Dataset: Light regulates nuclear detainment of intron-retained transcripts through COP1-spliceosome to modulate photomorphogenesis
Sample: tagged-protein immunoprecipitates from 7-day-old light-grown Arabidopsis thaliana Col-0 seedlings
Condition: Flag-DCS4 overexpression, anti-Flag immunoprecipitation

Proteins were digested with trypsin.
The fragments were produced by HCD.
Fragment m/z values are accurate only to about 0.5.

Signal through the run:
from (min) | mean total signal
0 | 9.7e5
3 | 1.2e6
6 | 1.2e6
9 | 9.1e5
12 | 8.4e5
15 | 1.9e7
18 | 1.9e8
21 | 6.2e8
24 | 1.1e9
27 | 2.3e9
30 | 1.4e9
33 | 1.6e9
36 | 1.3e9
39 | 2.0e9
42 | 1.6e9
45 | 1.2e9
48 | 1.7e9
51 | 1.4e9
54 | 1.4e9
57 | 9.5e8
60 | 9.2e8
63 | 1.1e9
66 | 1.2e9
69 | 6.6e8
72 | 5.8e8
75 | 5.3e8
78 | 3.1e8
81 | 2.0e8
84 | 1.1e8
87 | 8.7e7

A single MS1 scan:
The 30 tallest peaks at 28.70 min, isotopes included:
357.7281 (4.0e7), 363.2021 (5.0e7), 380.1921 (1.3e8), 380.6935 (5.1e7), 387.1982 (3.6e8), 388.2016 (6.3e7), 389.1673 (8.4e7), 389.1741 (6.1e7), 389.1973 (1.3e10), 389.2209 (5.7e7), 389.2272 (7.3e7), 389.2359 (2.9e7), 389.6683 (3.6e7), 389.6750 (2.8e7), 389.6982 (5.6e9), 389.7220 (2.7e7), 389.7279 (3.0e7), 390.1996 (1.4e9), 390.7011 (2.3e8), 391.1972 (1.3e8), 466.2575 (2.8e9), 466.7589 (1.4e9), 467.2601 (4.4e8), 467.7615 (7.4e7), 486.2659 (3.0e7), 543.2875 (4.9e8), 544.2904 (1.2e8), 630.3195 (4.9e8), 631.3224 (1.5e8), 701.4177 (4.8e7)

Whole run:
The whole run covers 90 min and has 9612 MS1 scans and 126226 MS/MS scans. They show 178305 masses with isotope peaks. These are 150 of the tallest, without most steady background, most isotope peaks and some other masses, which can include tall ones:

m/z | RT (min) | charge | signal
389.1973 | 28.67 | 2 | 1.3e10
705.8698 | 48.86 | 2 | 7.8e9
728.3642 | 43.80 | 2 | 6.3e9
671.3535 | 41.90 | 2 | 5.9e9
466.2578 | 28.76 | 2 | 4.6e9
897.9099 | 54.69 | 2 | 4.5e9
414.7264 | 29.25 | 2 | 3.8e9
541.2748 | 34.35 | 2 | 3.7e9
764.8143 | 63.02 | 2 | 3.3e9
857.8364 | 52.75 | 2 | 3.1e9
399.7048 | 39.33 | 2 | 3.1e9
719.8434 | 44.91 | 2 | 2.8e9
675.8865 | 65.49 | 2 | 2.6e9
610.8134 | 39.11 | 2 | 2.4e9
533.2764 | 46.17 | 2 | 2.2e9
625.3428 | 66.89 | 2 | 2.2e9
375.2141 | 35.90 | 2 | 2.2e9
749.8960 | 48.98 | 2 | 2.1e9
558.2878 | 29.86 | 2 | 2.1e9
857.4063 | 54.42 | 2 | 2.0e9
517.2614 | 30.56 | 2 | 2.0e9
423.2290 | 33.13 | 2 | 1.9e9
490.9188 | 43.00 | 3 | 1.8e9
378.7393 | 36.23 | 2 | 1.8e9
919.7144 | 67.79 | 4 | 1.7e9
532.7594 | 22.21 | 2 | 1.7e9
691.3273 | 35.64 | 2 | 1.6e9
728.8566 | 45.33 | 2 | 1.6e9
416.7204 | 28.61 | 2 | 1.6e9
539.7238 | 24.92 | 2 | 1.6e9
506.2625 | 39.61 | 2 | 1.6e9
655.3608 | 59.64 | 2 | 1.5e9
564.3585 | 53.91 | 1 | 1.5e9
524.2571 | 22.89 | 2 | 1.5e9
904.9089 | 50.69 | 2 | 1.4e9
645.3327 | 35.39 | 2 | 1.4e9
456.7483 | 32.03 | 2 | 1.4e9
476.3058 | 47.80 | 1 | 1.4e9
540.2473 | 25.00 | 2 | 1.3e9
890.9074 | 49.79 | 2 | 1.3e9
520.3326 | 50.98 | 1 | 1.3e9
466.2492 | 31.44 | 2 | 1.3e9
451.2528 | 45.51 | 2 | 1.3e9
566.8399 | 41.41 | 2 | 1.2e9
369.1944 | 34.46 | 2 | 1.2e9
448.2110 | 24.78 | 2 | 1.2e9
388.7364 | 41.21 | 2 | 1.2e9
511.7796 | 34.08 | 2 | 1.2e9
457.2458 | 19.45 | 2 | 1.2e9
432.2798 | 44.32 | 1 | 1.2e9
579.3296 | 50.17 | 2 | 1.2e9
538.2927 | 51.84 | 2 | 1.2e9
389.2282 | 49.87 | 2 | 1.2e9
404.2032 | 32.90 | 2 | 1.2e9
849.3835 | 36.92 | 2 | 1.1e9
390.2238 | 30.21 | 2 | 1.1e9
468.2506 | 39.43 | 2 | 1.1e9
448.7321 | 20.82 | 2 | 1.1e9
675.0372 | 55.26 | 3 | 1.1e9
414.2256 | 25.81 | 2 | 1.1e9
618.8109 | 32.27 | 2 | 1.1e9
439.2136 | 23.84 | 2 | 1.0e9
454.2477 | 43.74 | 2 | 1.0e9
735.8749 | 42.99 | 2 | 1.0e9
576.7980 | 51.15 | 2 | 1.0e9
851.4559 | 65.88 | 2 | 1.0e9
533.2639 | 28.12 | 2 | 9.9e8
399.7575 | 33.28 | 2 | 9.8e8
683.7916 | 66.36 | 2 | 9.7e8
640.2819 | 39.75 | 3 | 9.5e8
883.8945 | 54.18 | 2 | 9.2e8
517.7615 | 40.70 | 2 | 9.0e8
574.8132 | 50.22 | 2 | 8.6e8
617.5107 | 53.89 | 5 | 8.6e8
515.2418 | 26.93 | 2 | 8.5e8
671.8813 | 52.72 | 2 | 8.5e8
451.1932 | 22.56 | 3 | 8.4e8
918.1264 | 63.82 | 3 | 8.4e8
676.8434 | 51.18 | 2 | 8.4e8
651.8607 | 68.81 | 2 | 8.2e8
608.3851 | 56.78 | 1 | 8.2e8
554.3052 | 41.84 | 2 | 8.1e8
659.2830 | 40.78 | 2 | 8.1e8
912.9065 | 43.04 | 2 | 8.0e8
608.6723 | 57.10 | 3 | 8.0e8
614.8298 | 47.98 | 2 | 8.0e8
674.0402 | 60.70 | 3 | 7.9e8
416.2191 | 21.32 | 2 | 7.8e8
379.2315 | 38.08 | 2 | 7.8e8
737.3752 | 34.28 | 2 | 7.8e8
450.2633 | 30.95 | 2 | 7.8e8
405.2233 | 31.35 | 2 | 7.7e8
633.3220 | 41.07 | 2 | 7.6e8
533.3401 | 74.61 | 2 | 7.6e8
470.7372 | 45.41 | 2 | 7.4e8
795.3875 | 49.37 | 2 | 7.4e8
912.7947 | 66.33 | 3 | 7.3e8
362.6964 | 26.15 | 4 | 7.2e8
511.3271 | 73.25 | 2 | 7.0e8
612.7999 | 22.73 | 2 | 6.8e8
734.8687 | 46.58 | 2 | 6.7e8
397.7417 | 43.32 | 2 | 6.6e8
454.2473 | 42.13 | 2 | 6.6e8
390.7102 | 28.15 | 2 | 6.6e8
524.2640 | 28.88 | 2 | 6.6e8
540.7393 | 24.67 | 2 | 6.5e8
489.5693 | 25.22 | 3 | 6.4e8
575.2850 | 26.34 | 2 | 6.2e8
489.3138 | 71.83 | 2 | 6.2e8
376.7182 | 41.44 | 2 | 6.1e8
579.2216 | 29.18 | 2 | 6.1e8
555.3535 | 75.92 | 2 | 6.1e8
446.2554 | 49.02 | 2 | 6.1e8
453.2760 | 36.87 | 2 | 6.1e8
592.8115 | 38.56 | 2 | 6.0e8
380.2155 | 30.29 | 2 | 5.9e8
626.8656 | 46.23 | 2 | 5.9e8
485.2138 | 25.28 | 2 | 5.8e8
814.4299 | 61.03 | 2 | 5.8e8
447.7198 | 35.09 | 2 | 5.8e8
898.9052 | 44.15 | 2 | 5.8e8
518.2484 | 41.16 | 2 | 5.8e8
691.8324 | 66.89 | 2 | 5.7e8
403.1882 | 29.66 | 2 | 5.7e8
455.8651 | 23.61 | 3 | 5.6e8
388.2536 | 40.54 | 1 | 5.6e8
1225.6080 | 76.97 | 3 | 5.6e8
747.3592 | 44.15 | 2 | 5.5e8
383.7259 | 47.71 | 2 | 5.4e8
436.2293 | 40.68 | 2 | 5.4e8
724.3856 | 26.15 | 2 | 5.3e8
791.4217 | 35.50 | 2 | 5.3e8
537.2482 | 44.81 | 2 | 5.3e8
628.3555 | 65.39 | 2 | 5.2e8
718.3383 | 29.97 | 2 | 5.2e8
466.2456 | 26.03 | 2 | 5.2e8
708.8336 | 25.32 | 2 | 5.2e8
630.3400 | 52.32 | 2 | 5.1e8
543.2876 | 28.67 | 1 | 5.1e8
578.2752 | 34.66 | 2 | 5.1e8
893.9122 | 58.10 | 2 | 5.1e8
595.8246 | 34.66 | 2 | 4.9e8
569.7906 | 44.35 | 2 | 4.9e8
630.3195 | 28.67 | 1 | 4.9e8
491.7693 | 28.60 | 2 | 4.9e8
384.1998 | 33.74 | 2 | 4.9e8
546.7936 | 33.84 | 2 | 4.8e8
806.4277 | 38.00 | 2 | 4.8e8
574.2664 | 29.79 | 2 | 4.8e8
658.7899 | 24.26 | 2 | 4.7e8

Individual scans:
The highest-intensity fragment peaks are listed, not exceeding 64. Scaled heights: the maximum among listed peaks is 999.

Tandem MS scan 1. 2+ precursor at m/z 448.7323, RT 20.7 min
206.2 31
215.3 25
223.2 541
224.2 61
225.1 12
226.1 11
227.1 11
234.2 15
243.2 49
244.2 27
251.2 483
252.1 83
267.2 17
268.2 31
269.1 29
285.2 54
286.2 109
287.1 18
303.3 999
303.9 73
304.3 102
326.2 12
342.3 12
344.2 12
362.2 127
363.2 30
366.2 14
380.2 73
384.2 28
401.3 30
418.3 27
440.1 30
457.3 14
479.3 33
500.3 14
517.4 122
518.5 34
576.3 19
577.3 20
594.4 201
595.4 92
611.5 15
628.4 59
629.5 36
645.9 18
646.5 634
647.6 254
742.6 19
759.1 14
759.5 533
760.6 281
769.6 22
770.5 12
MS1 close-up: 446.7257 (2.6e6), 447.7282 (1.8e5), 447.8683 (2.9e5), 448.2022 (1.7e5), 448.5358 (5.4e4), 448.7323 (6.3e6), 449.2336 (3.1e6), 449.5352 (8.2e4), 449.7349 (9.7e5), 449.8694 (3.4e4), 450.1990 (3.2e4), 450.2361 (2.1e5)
Peptide: HLEVDQR (prob. 0.99)
Peak assignments:
303.3 → y2+
418.3 → y3+
517.4 → y4+
646.5 → y5+
759.5 → y6+
251.2 → b2+
380.2 → b3+
479.3 → b4+
594.4 → b5+
285.2 → y2-H2O+
286.2 → y2-NH3+
401.3 → y3-NH3+
628.4 → y5-H2O+
362.2 → b3-H2O+
223.2 → a2+
363.2 → b3-H2O+ isotope
518.5 → y4+ isotope
595.4 → b5+ isotope
647.6 → y5+ isotope
760.6 → y6+ isotope

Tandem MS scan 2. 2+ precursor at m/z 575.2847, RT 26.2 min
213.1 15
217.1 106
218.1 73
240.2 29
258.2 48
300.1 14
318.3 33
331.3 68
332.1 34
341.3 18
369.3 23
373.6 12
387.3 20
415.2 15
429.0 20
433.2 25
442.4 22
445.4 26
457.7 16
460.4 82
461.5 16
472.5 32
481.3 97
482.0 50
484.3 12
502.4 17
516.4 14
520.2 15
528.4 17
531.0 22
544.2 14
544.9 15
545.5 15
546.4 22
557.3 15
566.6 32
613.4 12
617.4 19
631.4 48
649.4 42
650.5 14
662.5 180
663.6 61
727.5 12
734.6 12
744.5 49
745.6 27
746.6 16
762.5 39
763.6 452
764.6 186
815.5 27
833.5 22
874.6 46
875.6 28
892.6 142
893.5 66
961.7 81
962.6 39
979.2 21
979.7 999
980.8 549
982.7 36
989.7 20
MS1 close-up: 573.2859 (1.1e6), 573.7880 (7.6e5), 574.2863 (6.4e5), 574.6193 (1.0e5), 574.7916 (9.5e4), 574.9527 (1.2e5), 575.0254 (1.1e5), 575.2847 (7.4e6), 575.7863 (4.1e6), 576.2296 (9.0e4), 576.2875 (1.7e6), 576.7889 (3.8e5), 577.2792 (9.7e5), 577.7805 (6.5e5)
Peptide: AVSETSDELAK (prob. 0.99)
Peak assignments:
331.3 → y3+
460.4 → y4+
662.5 → y6+
763.6 → y7+
892.6 → y8+
979.7 → y9+
258.2 → b3+
387.3 → b4+
442.4 → y4-H2O+
874.6 → y8-H2O+
961.7 → y9-H2O+
481.3 → y9-H2O++
240.2 → b3-H2O+
369.3 → b4-H2O+
566.6 → parent-H2O++
461.5 → y4+ isotope
663.6 → y6+ isotope
764.6 → y7+ isotope
893.5 → y8+ isotope
980.8 → y9+ isotope

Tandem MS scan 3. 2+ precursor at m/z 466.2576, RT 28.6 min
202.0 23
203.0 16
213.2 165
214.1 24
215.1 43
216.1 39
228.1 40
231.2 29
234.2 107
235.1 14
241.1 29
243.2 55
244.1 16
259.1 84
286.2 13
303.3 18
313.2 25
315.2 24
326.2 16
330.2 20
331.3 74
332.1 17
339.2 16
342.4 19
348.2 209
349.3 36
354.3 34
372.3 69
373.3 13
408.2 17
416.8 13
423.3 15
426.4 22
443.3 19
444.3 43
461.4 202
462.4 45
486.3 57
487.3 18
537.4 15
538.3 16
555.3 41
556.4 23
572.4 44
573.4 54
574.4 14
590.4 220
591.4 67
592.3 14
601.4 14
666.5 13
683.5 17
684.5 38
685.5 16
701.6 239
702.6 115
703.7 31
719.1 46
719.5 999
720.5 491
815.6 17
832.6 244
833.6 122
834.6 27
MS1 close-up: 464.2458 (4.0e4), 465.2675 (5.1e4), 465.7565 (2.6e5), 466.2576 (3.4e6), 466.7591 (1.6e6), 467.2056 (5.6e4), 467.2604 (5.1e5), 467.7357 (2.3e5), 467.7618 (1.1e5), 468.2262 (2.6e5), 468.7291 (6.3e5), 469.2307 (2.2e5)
Peptide: VIEELNSK (prob. 0.99)
Peak assignments:
234.2 → y2+
348.2 → y3+
461.4 → y4+
231.2 → y4++
590.4 → y5+
719.5 → y6+
832.6 → y7+
213.2 → b2+
331.3 → y3-NH3+
444.3 → y4-NH3+
572.4 → y5-H2O+
573.4 → y5-NH3+
701.6 → y6-H2O+
462.4 → y4+ isotope
574.4 → y5-NH3+ isotope
591.4 → y5+ isotope
702.6 → y6-H2O+ isotope
720.5 → y6+ isotope
833.6 → y7+ isotope

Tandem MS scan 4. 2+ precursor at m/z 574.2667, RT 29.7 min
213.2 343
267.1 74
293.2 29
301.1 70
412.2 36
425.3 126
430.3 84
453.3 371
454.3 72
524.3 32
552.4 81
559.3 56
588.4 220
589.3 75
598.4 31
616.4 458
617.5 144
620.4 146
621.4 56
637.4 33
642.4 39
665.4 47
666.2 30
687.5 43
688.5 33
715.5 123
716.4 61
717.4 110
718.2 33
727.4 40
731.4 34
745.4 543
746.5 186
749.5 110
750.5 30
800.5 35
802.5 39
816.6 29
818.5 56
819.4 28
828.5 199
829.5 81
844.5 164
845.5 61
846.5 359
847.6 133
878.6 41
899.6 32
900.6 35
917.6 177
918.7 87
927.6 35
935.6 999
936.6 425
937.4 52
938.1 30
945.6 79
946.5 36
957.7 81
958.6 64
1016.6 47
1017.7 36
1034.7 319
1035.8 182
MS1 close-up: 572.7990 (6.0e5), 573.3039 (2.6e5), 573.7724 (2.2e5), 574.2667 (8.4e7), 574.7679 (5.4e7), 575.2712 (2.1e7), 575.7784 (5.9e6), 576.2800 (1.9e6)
Peptide: IVGEEHYETA (prob. 0.99)
Peak assignments:
620.4 → y5+
749.5 → y6+
878.6 → y7+
935.6 → y8+
1034.7 → y9+
213.2 → b2+
665.4 → b6+
828.5 → b7+
957.7 → b8+
731.4 → y6-H2O+
917.6 → y8-H2O+
1016.6 → y9-H2O+
800.5 → a7+
621.4 → y5+ isotope
750.5 → y6+ isotope
829.5 → b7+ isotope
918.7 → y8-H2O+ isotope
936.6 → y8+ isotope
1017.7 → y9-H2O+ isotope
1035.8 → y9+ isotope

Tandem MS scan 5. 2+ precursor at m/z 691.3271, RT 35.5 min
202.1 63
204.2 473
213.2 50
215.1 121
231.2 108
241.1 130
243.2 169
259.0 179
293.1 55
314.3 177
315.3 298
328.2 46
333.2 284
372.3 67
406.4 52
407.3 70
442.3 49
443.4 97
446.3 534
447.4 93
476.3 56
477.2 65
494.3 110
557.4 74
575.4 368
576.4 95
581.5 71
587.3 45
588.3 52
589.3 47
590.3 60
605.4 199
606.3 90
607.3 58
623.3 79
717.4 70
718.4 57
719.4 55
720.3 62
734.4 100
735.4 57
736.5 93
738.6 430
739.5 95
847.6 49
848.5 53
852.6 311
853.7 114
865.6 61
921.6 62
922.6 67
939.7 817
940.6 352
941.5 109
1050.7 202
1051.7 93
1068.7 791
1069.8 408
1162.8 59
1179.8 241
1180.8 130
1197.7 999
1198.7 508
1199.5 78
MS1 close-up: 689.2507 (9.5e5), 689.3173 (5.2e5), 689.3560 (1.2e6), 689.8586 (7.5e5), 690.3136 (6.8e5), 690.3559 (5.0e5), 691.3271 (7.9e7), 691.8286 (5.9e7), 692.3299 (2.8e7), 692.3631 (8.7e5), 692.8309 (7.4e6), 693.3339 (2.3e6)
Peptide: ALEESNYELEGK (prob. 0.99)
Peak assignments:
204.2 → y2+
333.2 → y3+
446.3 → y4+
575.4 → y5+
738.6 → y6+
852.6 → y7+
939.7 → y8+
1068.7 → y9+
1197.7 → y10+
314.3 → b3+
443.4 → b4+
315.3 → y3-H2O+
557.4 → y5-H2O+
921.6 → y8-H2O+
922.6 → y8-NH3+
1050.7 → y9-H2O+
1179.8 → y10-H2O+
447.4 → y4+ isotope
576.4 → y5+ isotope
739.5 → y6+ isotope
853.7 → y7+ isotope
940.6 → y8+ isotope
1051.7 → y9-H2O+ isotope
1069.8 → y9+ isotope
1180.8 → y10-H2O+ isotope
1198.7 → y10+ isotope

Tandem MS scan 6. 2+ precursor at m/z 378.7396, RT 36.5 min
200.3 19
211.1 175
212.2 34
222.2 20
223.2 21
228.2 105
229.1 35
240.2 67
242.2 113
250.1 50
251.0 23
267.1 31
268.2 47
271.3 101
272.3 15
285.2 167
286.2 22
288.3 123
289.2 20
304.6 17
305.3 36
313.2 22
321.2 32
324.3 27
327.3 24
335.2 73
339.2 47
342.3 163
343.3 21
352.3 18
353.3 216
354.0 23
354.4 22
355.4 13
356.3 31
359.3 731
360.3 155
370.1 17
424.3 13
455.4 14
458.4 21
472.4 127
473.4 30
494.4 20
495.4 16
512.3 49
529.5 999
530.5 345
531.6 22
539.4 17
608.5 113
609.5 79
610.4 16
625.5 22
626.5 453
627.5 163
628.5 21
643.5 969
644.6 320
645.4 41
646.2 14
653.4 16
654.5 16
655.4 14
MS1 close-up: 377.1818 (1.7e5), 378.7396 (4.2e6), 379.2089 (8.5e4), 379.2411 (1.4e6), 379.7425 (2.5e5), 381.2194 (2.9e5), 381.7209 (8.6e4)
Peptide: LNGIALR (prob. 0.99)
Peak assignments:
288.3 → y2+
359.3 → y3+
472.4 → y4+
529.5 → y5+
643.5 → y6+
228.2 → b2+
285.2 → b3+
271.3 → y2-NH3+
342.3 → y3-NH3+
512.3 → y5-NH3+
625.5 → y6-H2O+
211.1 → b2-NH3+
268.2 → b3-NH3+
360.3 → y3+ isotope
473.4 → y4+ isotope
530.5 → y5+ isotope
644.6 → y6+ isotope

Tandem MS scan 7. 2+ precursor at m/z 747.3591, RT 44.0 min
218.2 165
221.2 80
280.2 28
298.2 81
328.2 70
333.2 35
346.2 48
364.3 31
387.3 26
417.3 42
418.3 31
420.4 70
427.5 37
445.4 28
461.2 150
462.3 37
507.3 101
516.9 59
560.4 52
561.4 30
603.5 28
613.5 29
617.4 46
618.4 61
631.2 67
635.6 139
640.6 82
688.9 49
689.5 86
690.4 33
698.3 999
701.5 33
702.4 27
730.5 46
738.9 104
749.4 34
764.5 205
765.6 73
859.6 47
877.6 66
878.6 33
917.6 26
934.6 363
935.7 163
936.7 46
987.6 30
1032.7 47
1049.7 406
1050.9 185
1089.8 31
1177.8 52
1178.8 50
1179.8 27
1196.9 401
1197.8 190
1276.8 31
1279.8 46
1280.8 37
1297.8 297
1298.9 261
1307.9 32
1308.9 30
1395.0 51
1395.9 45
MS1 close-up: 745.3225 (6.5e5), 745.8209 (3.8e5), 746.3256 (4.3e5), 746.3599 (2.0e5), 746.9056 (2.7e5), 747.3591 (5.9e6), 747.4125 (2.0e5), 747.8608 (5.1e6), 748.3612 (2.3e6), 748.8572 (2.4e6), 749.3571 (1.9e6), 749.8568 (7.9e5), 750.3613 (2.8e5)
Peptide: VPTFDGLEQSSDAK (prob. 0.99)
Peak assignments:
218.2 → y2+
333.2 → y3+
420.4 → y4+
507.3 → y5+
635.6 → y6+
764.5 → y7+
877.6 → y8+
934.6 → y9+
1049.7 → y10+
1196.9 → y11+
1297.8 → y12+
1395.0 → y13+
698.3 → y13++
298.2 → b3+
445.4 → b4+
560.4 → b5+
730.5 → b7+
987.6 → b9+
1276.8 → b12+
618.4 → y6-NH3+
917.6 → y9-NH3+
1032.7 → y10-NH3+
1279.8 → y12-H2O+
640.6 → y12-H2O++
280.2 → b3-H2O+
427.5 → b4-H2O+
417.3 → a4+
765.6 → y7+ isotope
878.6 → y8+ isotope
935.7 → y9+ isotope
1050.9 → y10+ isotope
1197.8 → y11+ isotope
1298.9 → y12+ isotope
1395.9 → y13+ isotope

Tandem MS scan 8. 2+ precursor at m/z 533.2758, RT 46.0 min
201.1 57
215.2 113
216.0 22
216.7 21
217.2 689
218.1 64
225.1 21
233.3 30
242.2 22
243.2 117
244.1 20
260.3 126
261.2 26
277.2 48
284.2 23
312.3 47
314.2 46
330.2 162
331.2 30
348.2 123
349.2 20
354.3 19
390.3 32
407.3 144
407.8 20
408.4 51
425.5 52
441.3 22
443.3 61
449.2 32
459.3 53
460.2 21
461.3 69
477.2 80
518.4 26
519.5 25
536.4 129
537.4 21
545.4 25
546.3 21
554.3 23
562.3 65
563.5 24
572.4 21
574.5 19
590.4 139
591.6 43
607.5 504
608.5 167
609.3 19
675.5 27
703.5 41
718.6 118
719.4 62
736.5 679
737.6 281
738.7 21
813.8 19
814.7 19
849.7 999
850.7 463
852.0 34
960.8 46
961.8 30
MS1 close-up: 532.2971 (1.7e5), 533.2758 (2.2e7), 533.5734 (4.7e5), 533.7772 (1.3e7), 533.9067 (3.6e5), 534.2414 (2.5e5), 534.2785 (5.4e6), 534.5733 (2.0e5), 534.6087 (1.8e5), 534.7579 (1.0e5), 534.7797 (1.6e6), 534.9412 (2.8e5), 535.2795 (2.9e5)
Peptide: SELEAEFIK (prob. 0.99)
Peak assignments:
260.3 → y2+
407.3 → y3+
536.4 → y4+
607.5 → y5+
736.5 → y6+
849.7 → y7+
217.2 → b2+
330.2 → b3+
459.3 → b4+
242.2 → y2-H2O+
243.2 → y2-NH3+
390.3 → y3-NH3+
518.4 → y4-H2O+
590.4 → y5-NH3+
312.3 → b3-H2O+
441.3 → b4-H2O+
460.2 → b4+ isotope
537.4 → y4+ isotope
591.6 → y5-NH3+ isotope
608.5 → y5+ isotope
737.6 → y6+ isotope
850.7 → y7+ isotope

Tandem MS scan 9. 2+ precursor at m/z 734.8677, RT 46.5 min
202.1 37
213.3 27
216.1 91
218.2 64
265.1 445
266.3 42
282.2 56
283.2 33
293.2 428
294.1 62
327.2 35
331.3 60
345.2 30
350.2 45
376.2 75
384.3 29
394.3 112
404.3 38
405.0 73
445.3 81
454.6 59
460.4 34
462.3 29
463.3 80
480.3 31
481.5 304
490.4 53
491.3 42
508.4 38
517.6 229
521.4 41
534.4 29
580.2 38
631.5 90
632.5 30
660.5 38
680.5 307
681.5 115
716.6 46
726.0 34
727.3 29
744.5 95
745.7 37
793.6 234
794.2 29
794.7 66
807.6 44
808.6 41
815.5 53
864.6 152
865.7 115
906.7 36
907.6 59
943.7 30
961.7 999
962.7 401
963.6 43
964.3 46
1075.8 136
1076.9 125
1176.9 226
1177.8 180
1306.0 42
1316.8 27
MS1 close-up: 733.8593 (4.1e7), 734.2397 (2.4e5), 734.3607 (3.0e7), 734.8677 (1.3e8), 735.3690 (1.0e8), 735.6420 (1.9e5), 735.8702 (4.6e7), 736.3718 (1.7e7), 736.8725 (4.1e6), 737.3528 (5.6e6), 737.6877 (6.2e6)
Peptide: YETNPALYGELAK (prob. 0.99)
Peak assignments:
218.2 → y2+
331.3 → y3+
460.4 → y4+
517.6 → y5+
680.5 → y6+
793.6 → y7+
864.6 → y8+
961.7 → y9+
481.5 → y9++
1075.8 → y10+
1176.9 → y11+
293.2 → b2+
394.3 → b3+
508.4 → b4+
943.7 → y9-H2O+
376.2 → b3-H2O+
490.4 → b4-H2O+
265.1 → a2+
480.3 → a4+
726.0 → parent-H2O++
681.5 → y6+ isotope
962.7 → y9+ isotope
1177.8 → y11+ isotope

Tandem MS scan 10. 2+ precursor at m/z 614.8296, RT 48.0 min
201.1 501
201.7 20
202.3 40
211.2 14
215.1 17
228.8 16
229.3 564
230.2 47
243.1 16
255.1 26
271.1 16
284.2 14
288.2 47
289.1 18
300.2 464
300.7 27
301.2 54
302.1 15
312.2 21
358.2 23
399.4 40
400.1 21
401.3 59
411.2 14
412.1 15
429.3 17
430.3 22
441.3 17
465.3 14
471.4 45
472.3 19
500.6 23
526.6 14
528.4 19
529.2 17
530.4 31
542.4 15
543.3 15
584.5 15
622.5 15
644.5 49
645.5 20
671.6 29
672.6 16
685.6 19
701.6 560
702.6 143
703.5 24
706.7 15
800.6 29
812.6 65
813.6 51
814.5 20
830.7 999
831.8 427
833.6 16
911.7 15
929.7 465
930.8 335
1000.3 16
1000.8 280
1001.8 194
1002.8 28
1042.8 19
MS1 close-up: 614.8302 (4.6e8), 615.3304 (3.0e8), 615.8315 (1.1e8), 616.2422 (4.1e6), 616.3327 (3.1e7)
Peptide: DLAVEGNEIIR (prob. 0.99)
Peak assignments:
288.2 → y2+
401.3 → y3+
530.4 → y4+
644.5 → y5+
701.6 → y6+
830.7 → y7+
929.7 → y8+
1000.8 → y9+
229.3 → b2+
300.2 → b3+
399.4 → b4+
812.6 → y7-H2O+
201.1 → a2+
645.5 → y5+ isotope
702.6 → y6+ isotope
831.8 → y7+ isotope
930.8 → y8+ isotope
1001.8 → y9+ isotope

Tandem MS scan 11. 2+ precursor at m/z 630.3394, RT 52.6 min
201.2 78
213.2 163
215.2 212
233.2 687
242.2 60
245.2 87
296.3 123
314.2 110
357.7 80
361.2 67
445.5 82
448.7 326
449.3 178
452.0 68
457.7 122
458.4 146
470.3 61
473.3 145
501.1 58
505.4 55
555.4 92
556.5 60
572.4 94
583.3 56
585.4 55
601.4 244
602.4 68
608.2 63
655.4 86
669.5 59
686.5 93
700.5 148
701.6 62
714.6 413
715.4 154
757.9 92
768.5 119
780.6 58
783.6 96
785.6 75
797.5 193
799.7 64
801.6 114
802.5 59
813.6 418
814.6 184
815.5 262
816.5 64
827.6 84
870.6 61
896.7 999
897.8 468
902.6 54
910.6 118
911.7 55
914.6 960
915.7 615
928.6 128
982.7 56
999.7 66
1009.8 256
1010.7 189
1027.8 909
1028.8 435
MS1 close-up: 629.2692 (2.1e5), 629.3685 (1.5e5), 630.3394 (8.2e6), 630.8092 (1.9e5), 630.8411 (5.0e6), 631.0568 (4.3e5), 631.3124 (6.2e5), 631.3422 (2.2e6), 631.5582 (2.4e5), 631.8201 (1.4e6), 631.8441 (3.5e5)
Peptide: IKDEDIVTLVD (prob. 0.99)
Peak assignments:
233.2 → y2+
242.2 → b2+
601.4 → b5+
714.6 → b6+
813.6 → b7+
914.6 → b8+
1027.8 → b9+
583.3 → b5-H2O+
896.7 → b8-H2O+
1009.8 → b9-H2O+
458.4 → a4+
686.5 → a6+
785.6 → a7+
999.7 → a9+
602.4 → b5+ isotope
715.4 → b6+ isotope
814.6 → b7+ isotope
897.8 → b8-H2O+ isotope
915.7 → b8+ isotope
1028.8 → b9+ isotope

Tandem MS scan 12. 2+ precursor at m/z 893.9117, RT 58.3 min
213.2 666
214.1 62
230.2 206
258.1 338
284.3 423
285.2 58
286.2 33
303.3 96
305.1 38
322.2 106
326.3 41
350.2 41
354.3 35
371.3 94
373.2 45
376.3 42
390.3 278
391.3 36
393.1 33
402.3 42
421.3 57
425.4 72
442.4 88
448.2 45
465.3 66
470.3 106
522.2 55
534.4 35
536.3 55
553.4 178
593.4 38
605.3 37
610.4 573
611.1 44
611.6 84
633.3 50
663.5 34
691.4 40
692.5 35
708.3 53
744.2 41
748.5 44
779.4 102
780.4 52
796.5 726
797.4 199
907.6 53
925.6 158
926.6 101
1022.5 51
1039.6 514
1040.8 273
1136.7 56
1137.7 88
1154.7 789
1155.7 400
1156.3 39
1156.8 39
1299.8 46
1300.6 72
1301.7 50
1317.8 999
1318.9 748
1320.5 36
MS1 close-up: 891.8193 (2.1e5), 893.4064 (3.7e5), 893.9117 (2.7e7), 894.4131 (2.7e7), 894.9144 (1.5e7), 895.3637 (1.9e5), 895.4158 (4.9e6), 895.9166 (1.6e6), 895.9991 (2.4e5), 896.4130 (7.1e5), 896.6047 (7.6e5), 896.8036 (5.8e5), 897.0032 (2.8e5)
Peptide: VIAWYDNEWGYSQR (prob. 0.99)
Peak assignments:
303.3 → y2+
390.3 → y3+
553.4 → y4+
610.4 → y5+
796.5 → y6+
925.6 → y7+
1039.6 → y8+
1154.7 → y9+
1317.8 → y10+
213.2 → b2+
284.3 → b3+
470.3 → b4+
633.3 → b5+
748.5 → b6+
373.2 → y3-NH3+
536.3 → y4-NH3+
593.4 → y5-NH3+
907.6 → y7-H2O+
1022.5 → y8-NH3+
1136.7 → y9-H2O+
1299.8 → y10-H2O+
1300.6 → y10-NH3+
442.4 → a4+
391.3 → y3+ isotope
797.4 → y6+ isotope
926.6 → y7+ isotope
1040.8 → y8+ isotope
1155.7 → y9+ isotope
1301.7 → y10-NH3+ isotope
1318.9 → y10+ isotope

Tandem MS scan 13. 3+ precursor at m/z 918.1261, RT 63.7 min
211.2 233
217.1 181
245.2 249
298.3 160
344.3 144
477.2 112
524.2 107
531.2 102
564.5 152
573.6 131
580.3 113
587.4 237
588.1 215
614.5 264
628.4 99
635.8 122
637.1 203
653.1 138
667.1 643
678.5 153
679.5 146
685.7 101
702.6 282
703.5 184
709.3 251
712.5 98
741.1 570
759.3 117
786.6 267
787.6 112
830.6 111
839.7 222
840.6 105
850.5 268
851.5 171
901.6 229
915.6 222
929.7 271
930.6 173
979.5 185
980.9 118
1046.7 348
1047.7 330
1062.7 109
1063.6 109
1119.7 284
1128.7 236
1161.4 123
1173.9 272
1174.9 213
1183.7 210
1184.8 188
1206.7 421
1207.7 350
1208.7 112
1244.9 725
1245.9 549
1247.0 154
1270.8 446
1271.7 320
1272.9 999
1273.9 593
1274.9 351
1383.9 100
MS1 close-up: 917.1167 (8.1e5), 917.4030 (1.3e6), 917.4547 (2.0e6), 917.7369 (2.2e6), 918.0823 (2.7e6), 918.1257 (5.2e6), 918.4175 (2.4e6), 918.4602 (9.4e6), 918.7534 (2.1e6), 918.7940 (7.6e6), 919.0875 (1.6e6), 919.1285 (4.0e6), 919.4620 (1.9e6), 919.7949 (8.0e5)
Peptide: VGYNPDK(me3)IPFVPISGFEGDNM(ox)IER (prob. 0.85)
Peak assignments:
564.5 → y4+
678.5 → y5+
850.5 → y7+
979.5 → y8+
1183.7 → y10+
1270.8 → y11+
741.1 → y13++
929.7 → b8+
1173.9 → b10+
587.4 → b10++
1272.9 → b11+
637.1 → b11++
685.7 → b12++
980.9 → b18++
628.4 → b6-H2O+
901.6 → a8+
1244.9 → a11+
851.5 → y7+ isotope
930.6 → b8+ isotope
1174.9 → b10+ isotope
1184.8 → y10+ isotope
1271.7 → y11+ isotope
1273.9 → b11+ isotope

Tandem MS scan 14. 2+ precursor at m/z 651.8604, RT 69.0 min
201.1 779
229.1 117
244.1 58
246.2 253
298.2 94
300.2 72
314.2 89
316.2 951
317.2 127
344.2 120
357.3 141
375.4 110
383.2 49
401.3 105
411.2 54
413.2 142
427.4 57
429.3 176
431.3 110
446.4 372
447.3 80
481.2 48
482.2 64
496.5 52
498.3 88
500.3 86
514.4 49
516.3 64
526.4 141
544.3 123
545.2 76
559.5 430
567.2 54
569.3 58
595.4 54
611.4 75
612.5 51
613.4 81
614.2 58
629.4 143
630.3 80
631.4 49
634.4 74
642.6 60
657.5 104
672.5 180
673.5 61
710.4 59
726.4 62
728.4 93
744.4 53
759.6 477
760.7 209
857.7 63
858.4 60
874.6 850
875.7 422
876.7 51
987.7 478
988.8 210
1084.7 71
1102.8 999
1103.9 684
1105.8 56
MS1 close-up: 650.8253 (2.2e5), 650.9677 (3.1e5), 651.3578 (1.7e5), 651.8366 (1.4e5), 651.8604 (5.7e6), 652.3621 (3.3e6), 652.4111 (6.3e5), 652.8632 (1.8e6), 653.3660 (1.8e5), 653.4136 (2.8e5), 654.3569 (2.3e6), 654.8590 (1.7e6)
Peptide: SLDLDSIIAEVK (prob. 0.99)
Peak assignments:
246.2 → y2+
375.4 → y3+
446.4 → y4+
559.5 → y5+
672.5 → y6+
759.6 → y7+
874.6 → y8+
987.7 → y9+
1102.8 → y10+
201.1 → b2+
316.2 → b3+
429.3 → b4+
544.3 → b5+
744.4 → b7+
229.1 → y2-NH3+
357.3 → y3-H2O+
1084.7 → y10-H2O+
298.2 → b3-H2O+
411.2 → b4-H2O+
526.4 → b5-H2O+
613.4 → b6-H2O+
726.4 → b7-H2O+
401.3 → a4+
516.3 → a5+
447.3 → y4+ isotope
673.5 → y6+ isotope
760.7 → y7+ isotope
875.7 → y8+ isotope
988.8 → y9+ isotope
1103.9 → y10+ isotope

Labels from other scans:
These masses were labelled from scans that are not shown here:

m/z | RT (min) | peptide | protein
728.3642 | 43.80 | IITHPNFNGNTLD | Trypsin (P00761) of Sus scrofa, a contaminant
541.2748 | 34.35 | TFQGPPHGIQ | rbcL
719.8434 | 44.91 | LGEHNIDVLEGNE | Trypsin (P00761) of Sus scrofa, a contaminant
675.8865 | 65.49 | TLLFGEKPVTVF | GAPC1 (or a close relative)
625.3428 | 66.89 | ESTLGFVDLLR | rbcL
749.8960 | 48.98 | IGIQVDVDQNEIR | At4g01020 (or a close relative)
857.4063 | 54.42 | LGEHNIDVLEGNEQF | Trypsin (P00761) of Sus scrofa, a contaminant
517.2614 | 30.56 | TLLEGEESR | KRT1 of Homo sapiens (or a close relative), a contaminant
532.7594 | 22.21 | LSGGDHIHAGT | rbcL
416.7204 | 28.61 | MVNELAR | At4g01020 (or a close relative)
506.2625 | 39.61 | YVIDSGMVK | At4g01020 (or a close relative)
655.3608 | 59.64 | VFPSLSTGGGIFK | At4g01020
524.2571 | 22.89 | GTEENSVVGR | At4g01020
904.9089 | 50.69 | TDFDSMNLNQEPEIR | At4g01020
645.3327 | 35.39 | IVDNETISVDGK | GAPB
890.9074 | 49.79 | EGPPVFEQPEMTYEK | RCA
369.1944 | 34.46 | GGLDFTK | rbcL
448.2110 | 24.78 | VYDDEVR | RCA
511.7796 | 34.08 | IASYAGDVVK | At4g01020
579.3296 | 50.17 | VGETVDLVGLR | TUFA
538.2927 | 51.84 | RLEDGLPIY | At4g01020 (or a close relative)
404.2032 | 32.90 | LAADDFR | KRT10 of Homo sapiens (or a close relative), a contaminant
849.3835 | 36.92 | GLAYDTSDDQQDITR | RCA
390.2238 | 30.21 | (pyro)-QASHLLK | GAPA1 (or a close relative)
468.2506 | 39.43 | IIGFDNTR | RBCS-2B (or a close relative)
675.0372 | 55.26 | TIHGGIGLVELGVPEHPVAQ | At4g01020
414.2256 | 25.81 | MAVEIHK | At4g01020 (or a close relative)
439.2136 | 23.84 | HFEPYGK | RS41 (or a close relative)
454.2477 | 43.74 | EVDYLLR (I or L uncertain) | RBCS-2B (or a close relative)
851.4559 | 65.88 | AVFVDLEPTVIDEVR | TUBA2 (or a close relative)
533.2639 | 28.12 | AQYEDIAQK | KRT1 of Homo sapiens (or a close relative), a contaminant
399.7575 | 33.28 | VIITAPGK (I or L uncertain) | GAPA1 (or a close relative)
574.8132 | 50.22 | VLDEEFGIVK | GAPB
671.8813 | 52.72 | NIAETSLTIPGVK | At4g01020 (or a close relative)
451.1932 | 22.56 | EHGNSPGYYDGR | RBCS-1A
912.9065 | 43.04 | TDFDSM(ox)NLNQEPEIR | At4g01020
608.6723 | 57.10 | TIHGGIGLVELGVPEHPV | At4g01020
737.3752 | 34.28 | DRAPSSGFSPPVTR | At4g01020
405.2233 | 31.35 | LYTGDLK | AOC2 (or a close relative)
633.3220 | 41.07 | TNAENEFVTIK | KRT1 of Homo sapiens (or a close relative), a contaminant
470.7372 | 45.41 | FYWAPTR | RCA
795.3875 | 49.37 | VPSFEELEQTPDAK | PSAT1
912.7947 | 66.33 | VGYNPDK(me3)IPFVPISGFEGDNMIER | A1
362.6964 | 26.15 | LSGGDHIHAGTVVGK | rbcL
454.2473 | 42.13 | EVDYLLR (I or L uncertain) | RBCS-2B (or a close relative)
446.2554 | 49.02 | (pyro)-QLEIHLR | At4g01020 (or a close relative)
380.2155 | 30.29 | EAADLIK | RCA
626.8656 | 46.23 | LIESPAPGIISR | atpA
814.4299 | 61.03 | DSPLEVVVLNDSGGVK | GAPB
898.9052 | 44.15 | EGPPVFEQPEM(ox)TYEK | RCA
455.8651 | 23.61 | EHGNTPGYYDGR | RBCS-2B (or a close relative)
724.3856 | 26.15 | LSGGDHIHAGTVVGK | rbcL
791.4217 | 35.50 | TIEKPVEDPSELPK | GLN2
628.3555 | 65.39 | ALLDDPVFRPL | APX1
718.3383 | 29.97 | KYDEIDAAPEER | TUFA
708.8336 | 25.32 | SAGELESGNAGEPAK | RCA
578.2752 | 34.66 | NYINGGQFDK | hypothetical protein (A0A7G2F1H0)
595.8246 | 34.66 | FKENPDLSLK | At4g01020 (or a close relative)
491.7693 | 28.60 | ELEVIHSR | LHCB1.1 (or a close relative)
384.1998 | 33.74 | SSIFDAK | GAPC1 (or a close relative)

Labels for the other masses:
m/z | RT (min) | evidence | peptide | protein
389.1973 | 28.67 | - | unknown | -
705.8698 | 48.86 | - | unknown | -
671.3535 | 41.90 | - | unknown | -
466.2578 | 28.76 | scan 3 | VIEELNSK | EMB1027
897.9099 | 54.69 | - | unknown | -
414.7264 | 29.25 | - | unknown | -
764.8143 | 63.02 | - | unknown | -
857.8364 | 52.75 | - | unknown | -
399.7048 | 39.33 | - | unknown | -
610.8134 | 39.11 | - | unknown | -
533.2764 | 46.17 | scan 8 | SELEAEFIK | PSAT1 (or a close relative)
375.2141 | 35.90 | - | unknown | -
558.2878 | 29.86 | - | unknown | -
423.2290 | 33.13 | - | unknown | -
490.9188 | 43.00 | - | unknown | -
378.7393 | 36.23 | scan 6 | LNGIALR | GAPB (or a close relative)
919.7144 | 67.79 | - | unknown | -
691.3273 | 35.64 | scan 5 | ALEESNYELEGK | KRT10 of Homo sapiens (or a close relative), a contaminant
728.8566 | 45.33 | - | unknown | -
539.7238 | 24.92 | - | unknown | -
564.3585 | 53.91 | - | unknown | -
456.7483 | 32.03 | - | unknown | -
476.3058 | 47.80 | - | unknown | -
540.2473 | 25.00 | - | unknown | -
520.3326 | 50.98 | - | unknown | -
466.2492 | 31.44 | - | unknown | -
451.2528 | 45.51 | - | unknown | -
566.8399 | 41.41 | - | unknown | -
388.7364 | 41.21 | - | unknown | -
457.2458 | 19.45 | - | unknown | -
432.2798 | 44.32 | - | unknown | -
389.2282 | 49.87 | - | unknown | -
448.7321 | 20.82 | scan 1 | HLEVDQR | At4g01020 (or a close relative)
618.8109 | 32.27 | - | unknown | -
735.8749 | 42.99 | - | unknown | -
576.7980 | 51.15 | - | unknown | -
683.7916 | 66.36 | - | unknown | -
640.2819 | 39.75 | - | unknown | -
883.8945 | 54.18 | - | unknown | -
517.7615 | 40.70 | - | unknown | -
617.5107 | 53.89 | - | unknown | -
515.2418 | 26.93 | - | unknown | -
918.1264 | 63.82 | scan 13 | VGYNPDK(me3)IPFVPISGFEGDNM(ox)IER | A1
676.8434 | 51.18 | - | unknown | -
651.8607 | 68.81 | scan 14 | SLDLDSIIAEVK | KRT1 of Homo sapiens (or a close relative), a contaminant
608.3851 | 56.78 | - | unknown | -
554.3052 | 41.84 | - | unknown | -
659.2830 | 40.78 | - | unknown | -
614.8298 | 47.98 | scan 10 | DLAVEGNEIIR | rbcL
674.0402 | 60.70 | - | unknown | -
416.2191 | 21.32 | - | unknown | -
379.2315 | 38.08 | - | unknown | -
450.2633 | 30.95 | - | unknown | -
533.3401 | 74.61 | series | probably an ethoxylated polymer, one of a series with steps of C2H4O | -
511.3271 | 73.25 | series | probably an ethoxylated polymer, one of a series with steps of C2H4O | -
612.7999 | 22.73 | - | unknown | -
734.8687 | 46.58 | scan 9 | YETNPALYGELAK | BCA2 (or a close relative)
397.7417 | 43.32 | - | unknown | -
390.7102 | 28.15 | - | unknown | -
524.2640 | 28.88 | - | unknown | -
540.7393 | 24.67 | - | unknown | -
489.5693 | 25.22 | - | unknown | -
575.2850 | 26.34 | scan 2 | AVSETSDELAK | LHCB5
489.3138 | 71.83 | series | probably an ethoxylated polymer, one of a series with steps of C2H4O | -
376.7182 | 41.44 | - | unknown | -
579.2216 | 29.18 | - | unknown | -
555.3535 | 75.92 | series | probably an ethoxylated polymer, one of a series with steps of C2H4O | -
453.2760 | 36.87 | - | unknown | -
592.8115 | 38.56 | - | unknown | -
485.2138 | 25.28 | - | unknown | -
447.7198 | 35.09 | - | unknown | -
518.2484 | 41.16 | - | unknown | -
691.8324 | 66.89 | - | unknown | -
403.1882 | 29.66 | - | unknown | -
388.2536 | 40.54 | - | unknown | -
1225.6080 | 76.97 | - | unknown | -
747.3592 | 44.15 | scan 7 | VPTFDGLEQSSDAK | PSAT2
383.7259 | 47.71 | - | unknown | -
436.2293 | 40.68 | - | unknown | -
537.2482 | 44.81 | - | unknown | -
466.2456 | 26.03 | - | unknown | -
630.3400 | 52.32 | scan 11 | IKDEDIVTLVD | RCA
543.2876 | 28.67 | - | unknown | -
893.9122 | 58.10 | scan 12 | VIAWYDNEWGYSQR | GAPA1 (or a close relative)
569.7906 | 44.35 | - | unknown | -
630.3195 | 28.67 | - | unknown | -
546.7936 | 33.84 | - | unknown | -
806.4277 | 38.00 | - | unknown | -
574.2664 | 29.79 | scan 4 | IVGEEHYETA | atpB
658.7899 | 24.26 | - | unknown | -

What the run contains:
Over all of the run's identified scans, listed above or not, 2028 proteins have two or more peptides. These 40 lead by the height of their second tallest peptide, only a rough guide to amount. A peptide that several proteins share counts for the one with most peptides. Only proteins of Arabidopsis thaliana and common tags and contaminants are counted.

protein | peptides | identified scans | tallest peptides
Trypsin (P00761, Sus scrofa), a common contaminant | 23 | 125 | 6.3e9 2.8e9 2.0e9
Ribulose bisphosphate carboxylase large chain (rbcL, O03042) | 57 | 162 | 3.7e9 2.2e9 1.7e9
ATP-dependent RNA helicase DEAH11, chloroplastic (At4g01020, P0CE10) | 159 | 918 | 2.1e9 1.6e9 1.6e9
Glyceraldehyde-3-phosphate dehydrogenase GAPB, chloroplastic (GAPB, P25857) | 47 | 157 | 1.8e9 1.4e9 8.6e8
Ribulose bisphosphate carboxylase/oxygenase activase, chloroplastic (RCA, P10896) | 74 | 312 | 1.3e9 1.2e9 1.1e9
Keratin, type I cytoskeletal 10 (KRT10, P13645, Homo sapiens), a common contaminant | 49 | 151 | 1.6e9 1.2e9 3.8e8
Ribulose bisphosphate carboxylase small subunit 2B, chloroplastic (RBCS-2B, P10797) (or a close relative) | 28 | 87 | 1.1e9 1.0e9 5.6e8
Keratin, type II cytoskeletal 1 (KRT1, P04264, Homo sapiens), a common contaminant | 70 | 207 | 2.0e9 9.9e8 8.2e8
Glyceraldehyde-3-phosphate dehydrogenase GAPA1, chloroplastic (GAPA1, P25856) | 32 | 146 | 1.1e9 9.8e8 5.1e8
Elongation factor 1-alpha 1 (A1, P0DH99) | 33 | 133 | 4.1e9 8.4e8 1.8e8
Phosphoserine aminotransferase 1, chloroplastic (PSAT1, Q96255) | 38 | 98 | 2.2e9 7.4e8 2.1e8
Elongation factor Tu, chloroplastic (TUFA, P17745) | 47 | 137 | 1.2e9 5.2e8 2.4e8
Glyceraldehyde-3-phosphate dehydrogenase GAPC1, cytosolic (GAPC1, P25858) | 49 | 153 | 2.6e9 4.9e8 4.0e8
Glutamine synthetase, chloroplastic/mitochondrial (GLN2, Q43127) | 36 | 102 | 5.3e8 4.6e8 3.0e8
Catalase-2 (CAT2, P25819) | 29 | 75 | 4.4e8 3.6e8 9.6e7
hypothetical protein (AT9943_LOCUS17021, A0A7G2F1H0) | 15 | 32 | 5.1e8 3.5e8 2.0e8
Chlorophyll a-b binding protein CP26, chloroplastic (LHCB5, Q9XF89) | 16 | 30 | 6.2e8 3.5e8 1.6e8
ATP synthase subunit alpha, chloroplastic (atpA, P56757) | 42 | 160 | 5.9e8 3.3e8 3.3e8
Putative clathrin assembly protein At5g35200 (At5g35200, Q9LHS0) | 37 | 160 | 4.0e8 3.3e8 9.8e7
Beta carbonic anhydrase 2, chloroplastic (BCA2, P42737) | 18 | 68 | 6.7e8 3.3e8 1.1e8
Tubulin alpha-2 chain (TUBA2, B9DGT7) | 23 | 59 | 1.0e9 3.2e8 1.2e8
ATP synthase subunit beta, chloroplastic (atpB, P19366) | 59 | 215 | 4.8e8 3.1e8 1.8e8
Tubulin beta-3 chain (TUBB3, Q9ASR0) | 18 | 39 | 3.9e8 3.0e8 1.3e8
Keratin, type I cytoskeletal 9 (KRT9, P35527, Homo sapiens), a common contaminant | 43 | 121 | 3.2e8 2.9e8 2.1e8
Glutamate--tRNA ligase, cytoplasmic (At5g26710, O82462) | 34 | 80 | 3.1e8 2.7e8 2.3e8
Keratin, type II cytoskeletal 2 epidermal (KRT2, P35908, Homo sapiens), a common contaminant | 38 | 110 | 3.9e8 2.5e8 2.4e8
Actin-7 (ACT7, P53492) | 29 | 64 | 2.5e8 2.2e8 2.0e8
Fructose-bisphosphate aldolase 8, cytosolic (FBA8, Q9LF98) | 22 | 61 | 2.4e8 2.2e8 1.3e8
Serine/arginine-rich splicing factor RS41 (RS41, P92966) | 24 | 90 | 1.0e9 2.1e8 1.5e8
5-methyltetrahydropteroyltriglutamate--homocysteine methyltransferase 1 (MS1, O50008) | 37 | 75 | 2.4e8 2.0e8 1.0e8
Ribulose bisphosphate carboxylase small subunit 1A, chloroplastic (RBCS-1A, P10795) | 16 | 47 | 8.4e8 2.0e8 1.8e8
Transketolase-1, chloroplastic (TKL-1, Q8RWV0) | 34 | 79 | 2.4e8 1.8e8 1.6e8
Peptidyl-prolyl cis-trans isomerase CYP20-3, chloroplastic (CYP20-3, P34791) | 8 | 26 | 2.5e8 1.8e8 5.0e7
Heat shock 70 kDa protein 1 (HSP70-1, P22953) | 44 | 123 | 1.3e9 1.7e8 1.1e8
Chlorophyll a-b binding protein 2, chloroplastic (LHCB1.1, P0CJ48) (or a close relative) | 24 | 50 | 4.9e8 1.7e8 1.3e8
Chaperone protein ClpC1, chloroplastic (CLPC1, Q9FI56) | 47 | 119 | 1.7e8 1.6e8 6.8e7
Eukaryotic initiation factor 4A-1 (EIF4A1, P41376) | 28 | 116 | 2.3e8 1.6e8 1.3e8
hypothetical protein (AT9943_LOCUS19623, A0A7G2FBV7) | 34 | 89 | 1.7e8 1.6e8 8.7e7
Glyceraldehyde-3-phosphate dehydrogenase GAPA2, chloroplastic (GAPA2, Q9LPW0) | 17 | 44 | 3.2e8 1.6e8 7.9e7
S-adenosylmethionine synthase 3 (METK3, Q9SJL8) | 41 | 150 | 2.3e8 1.4e8 1.3e8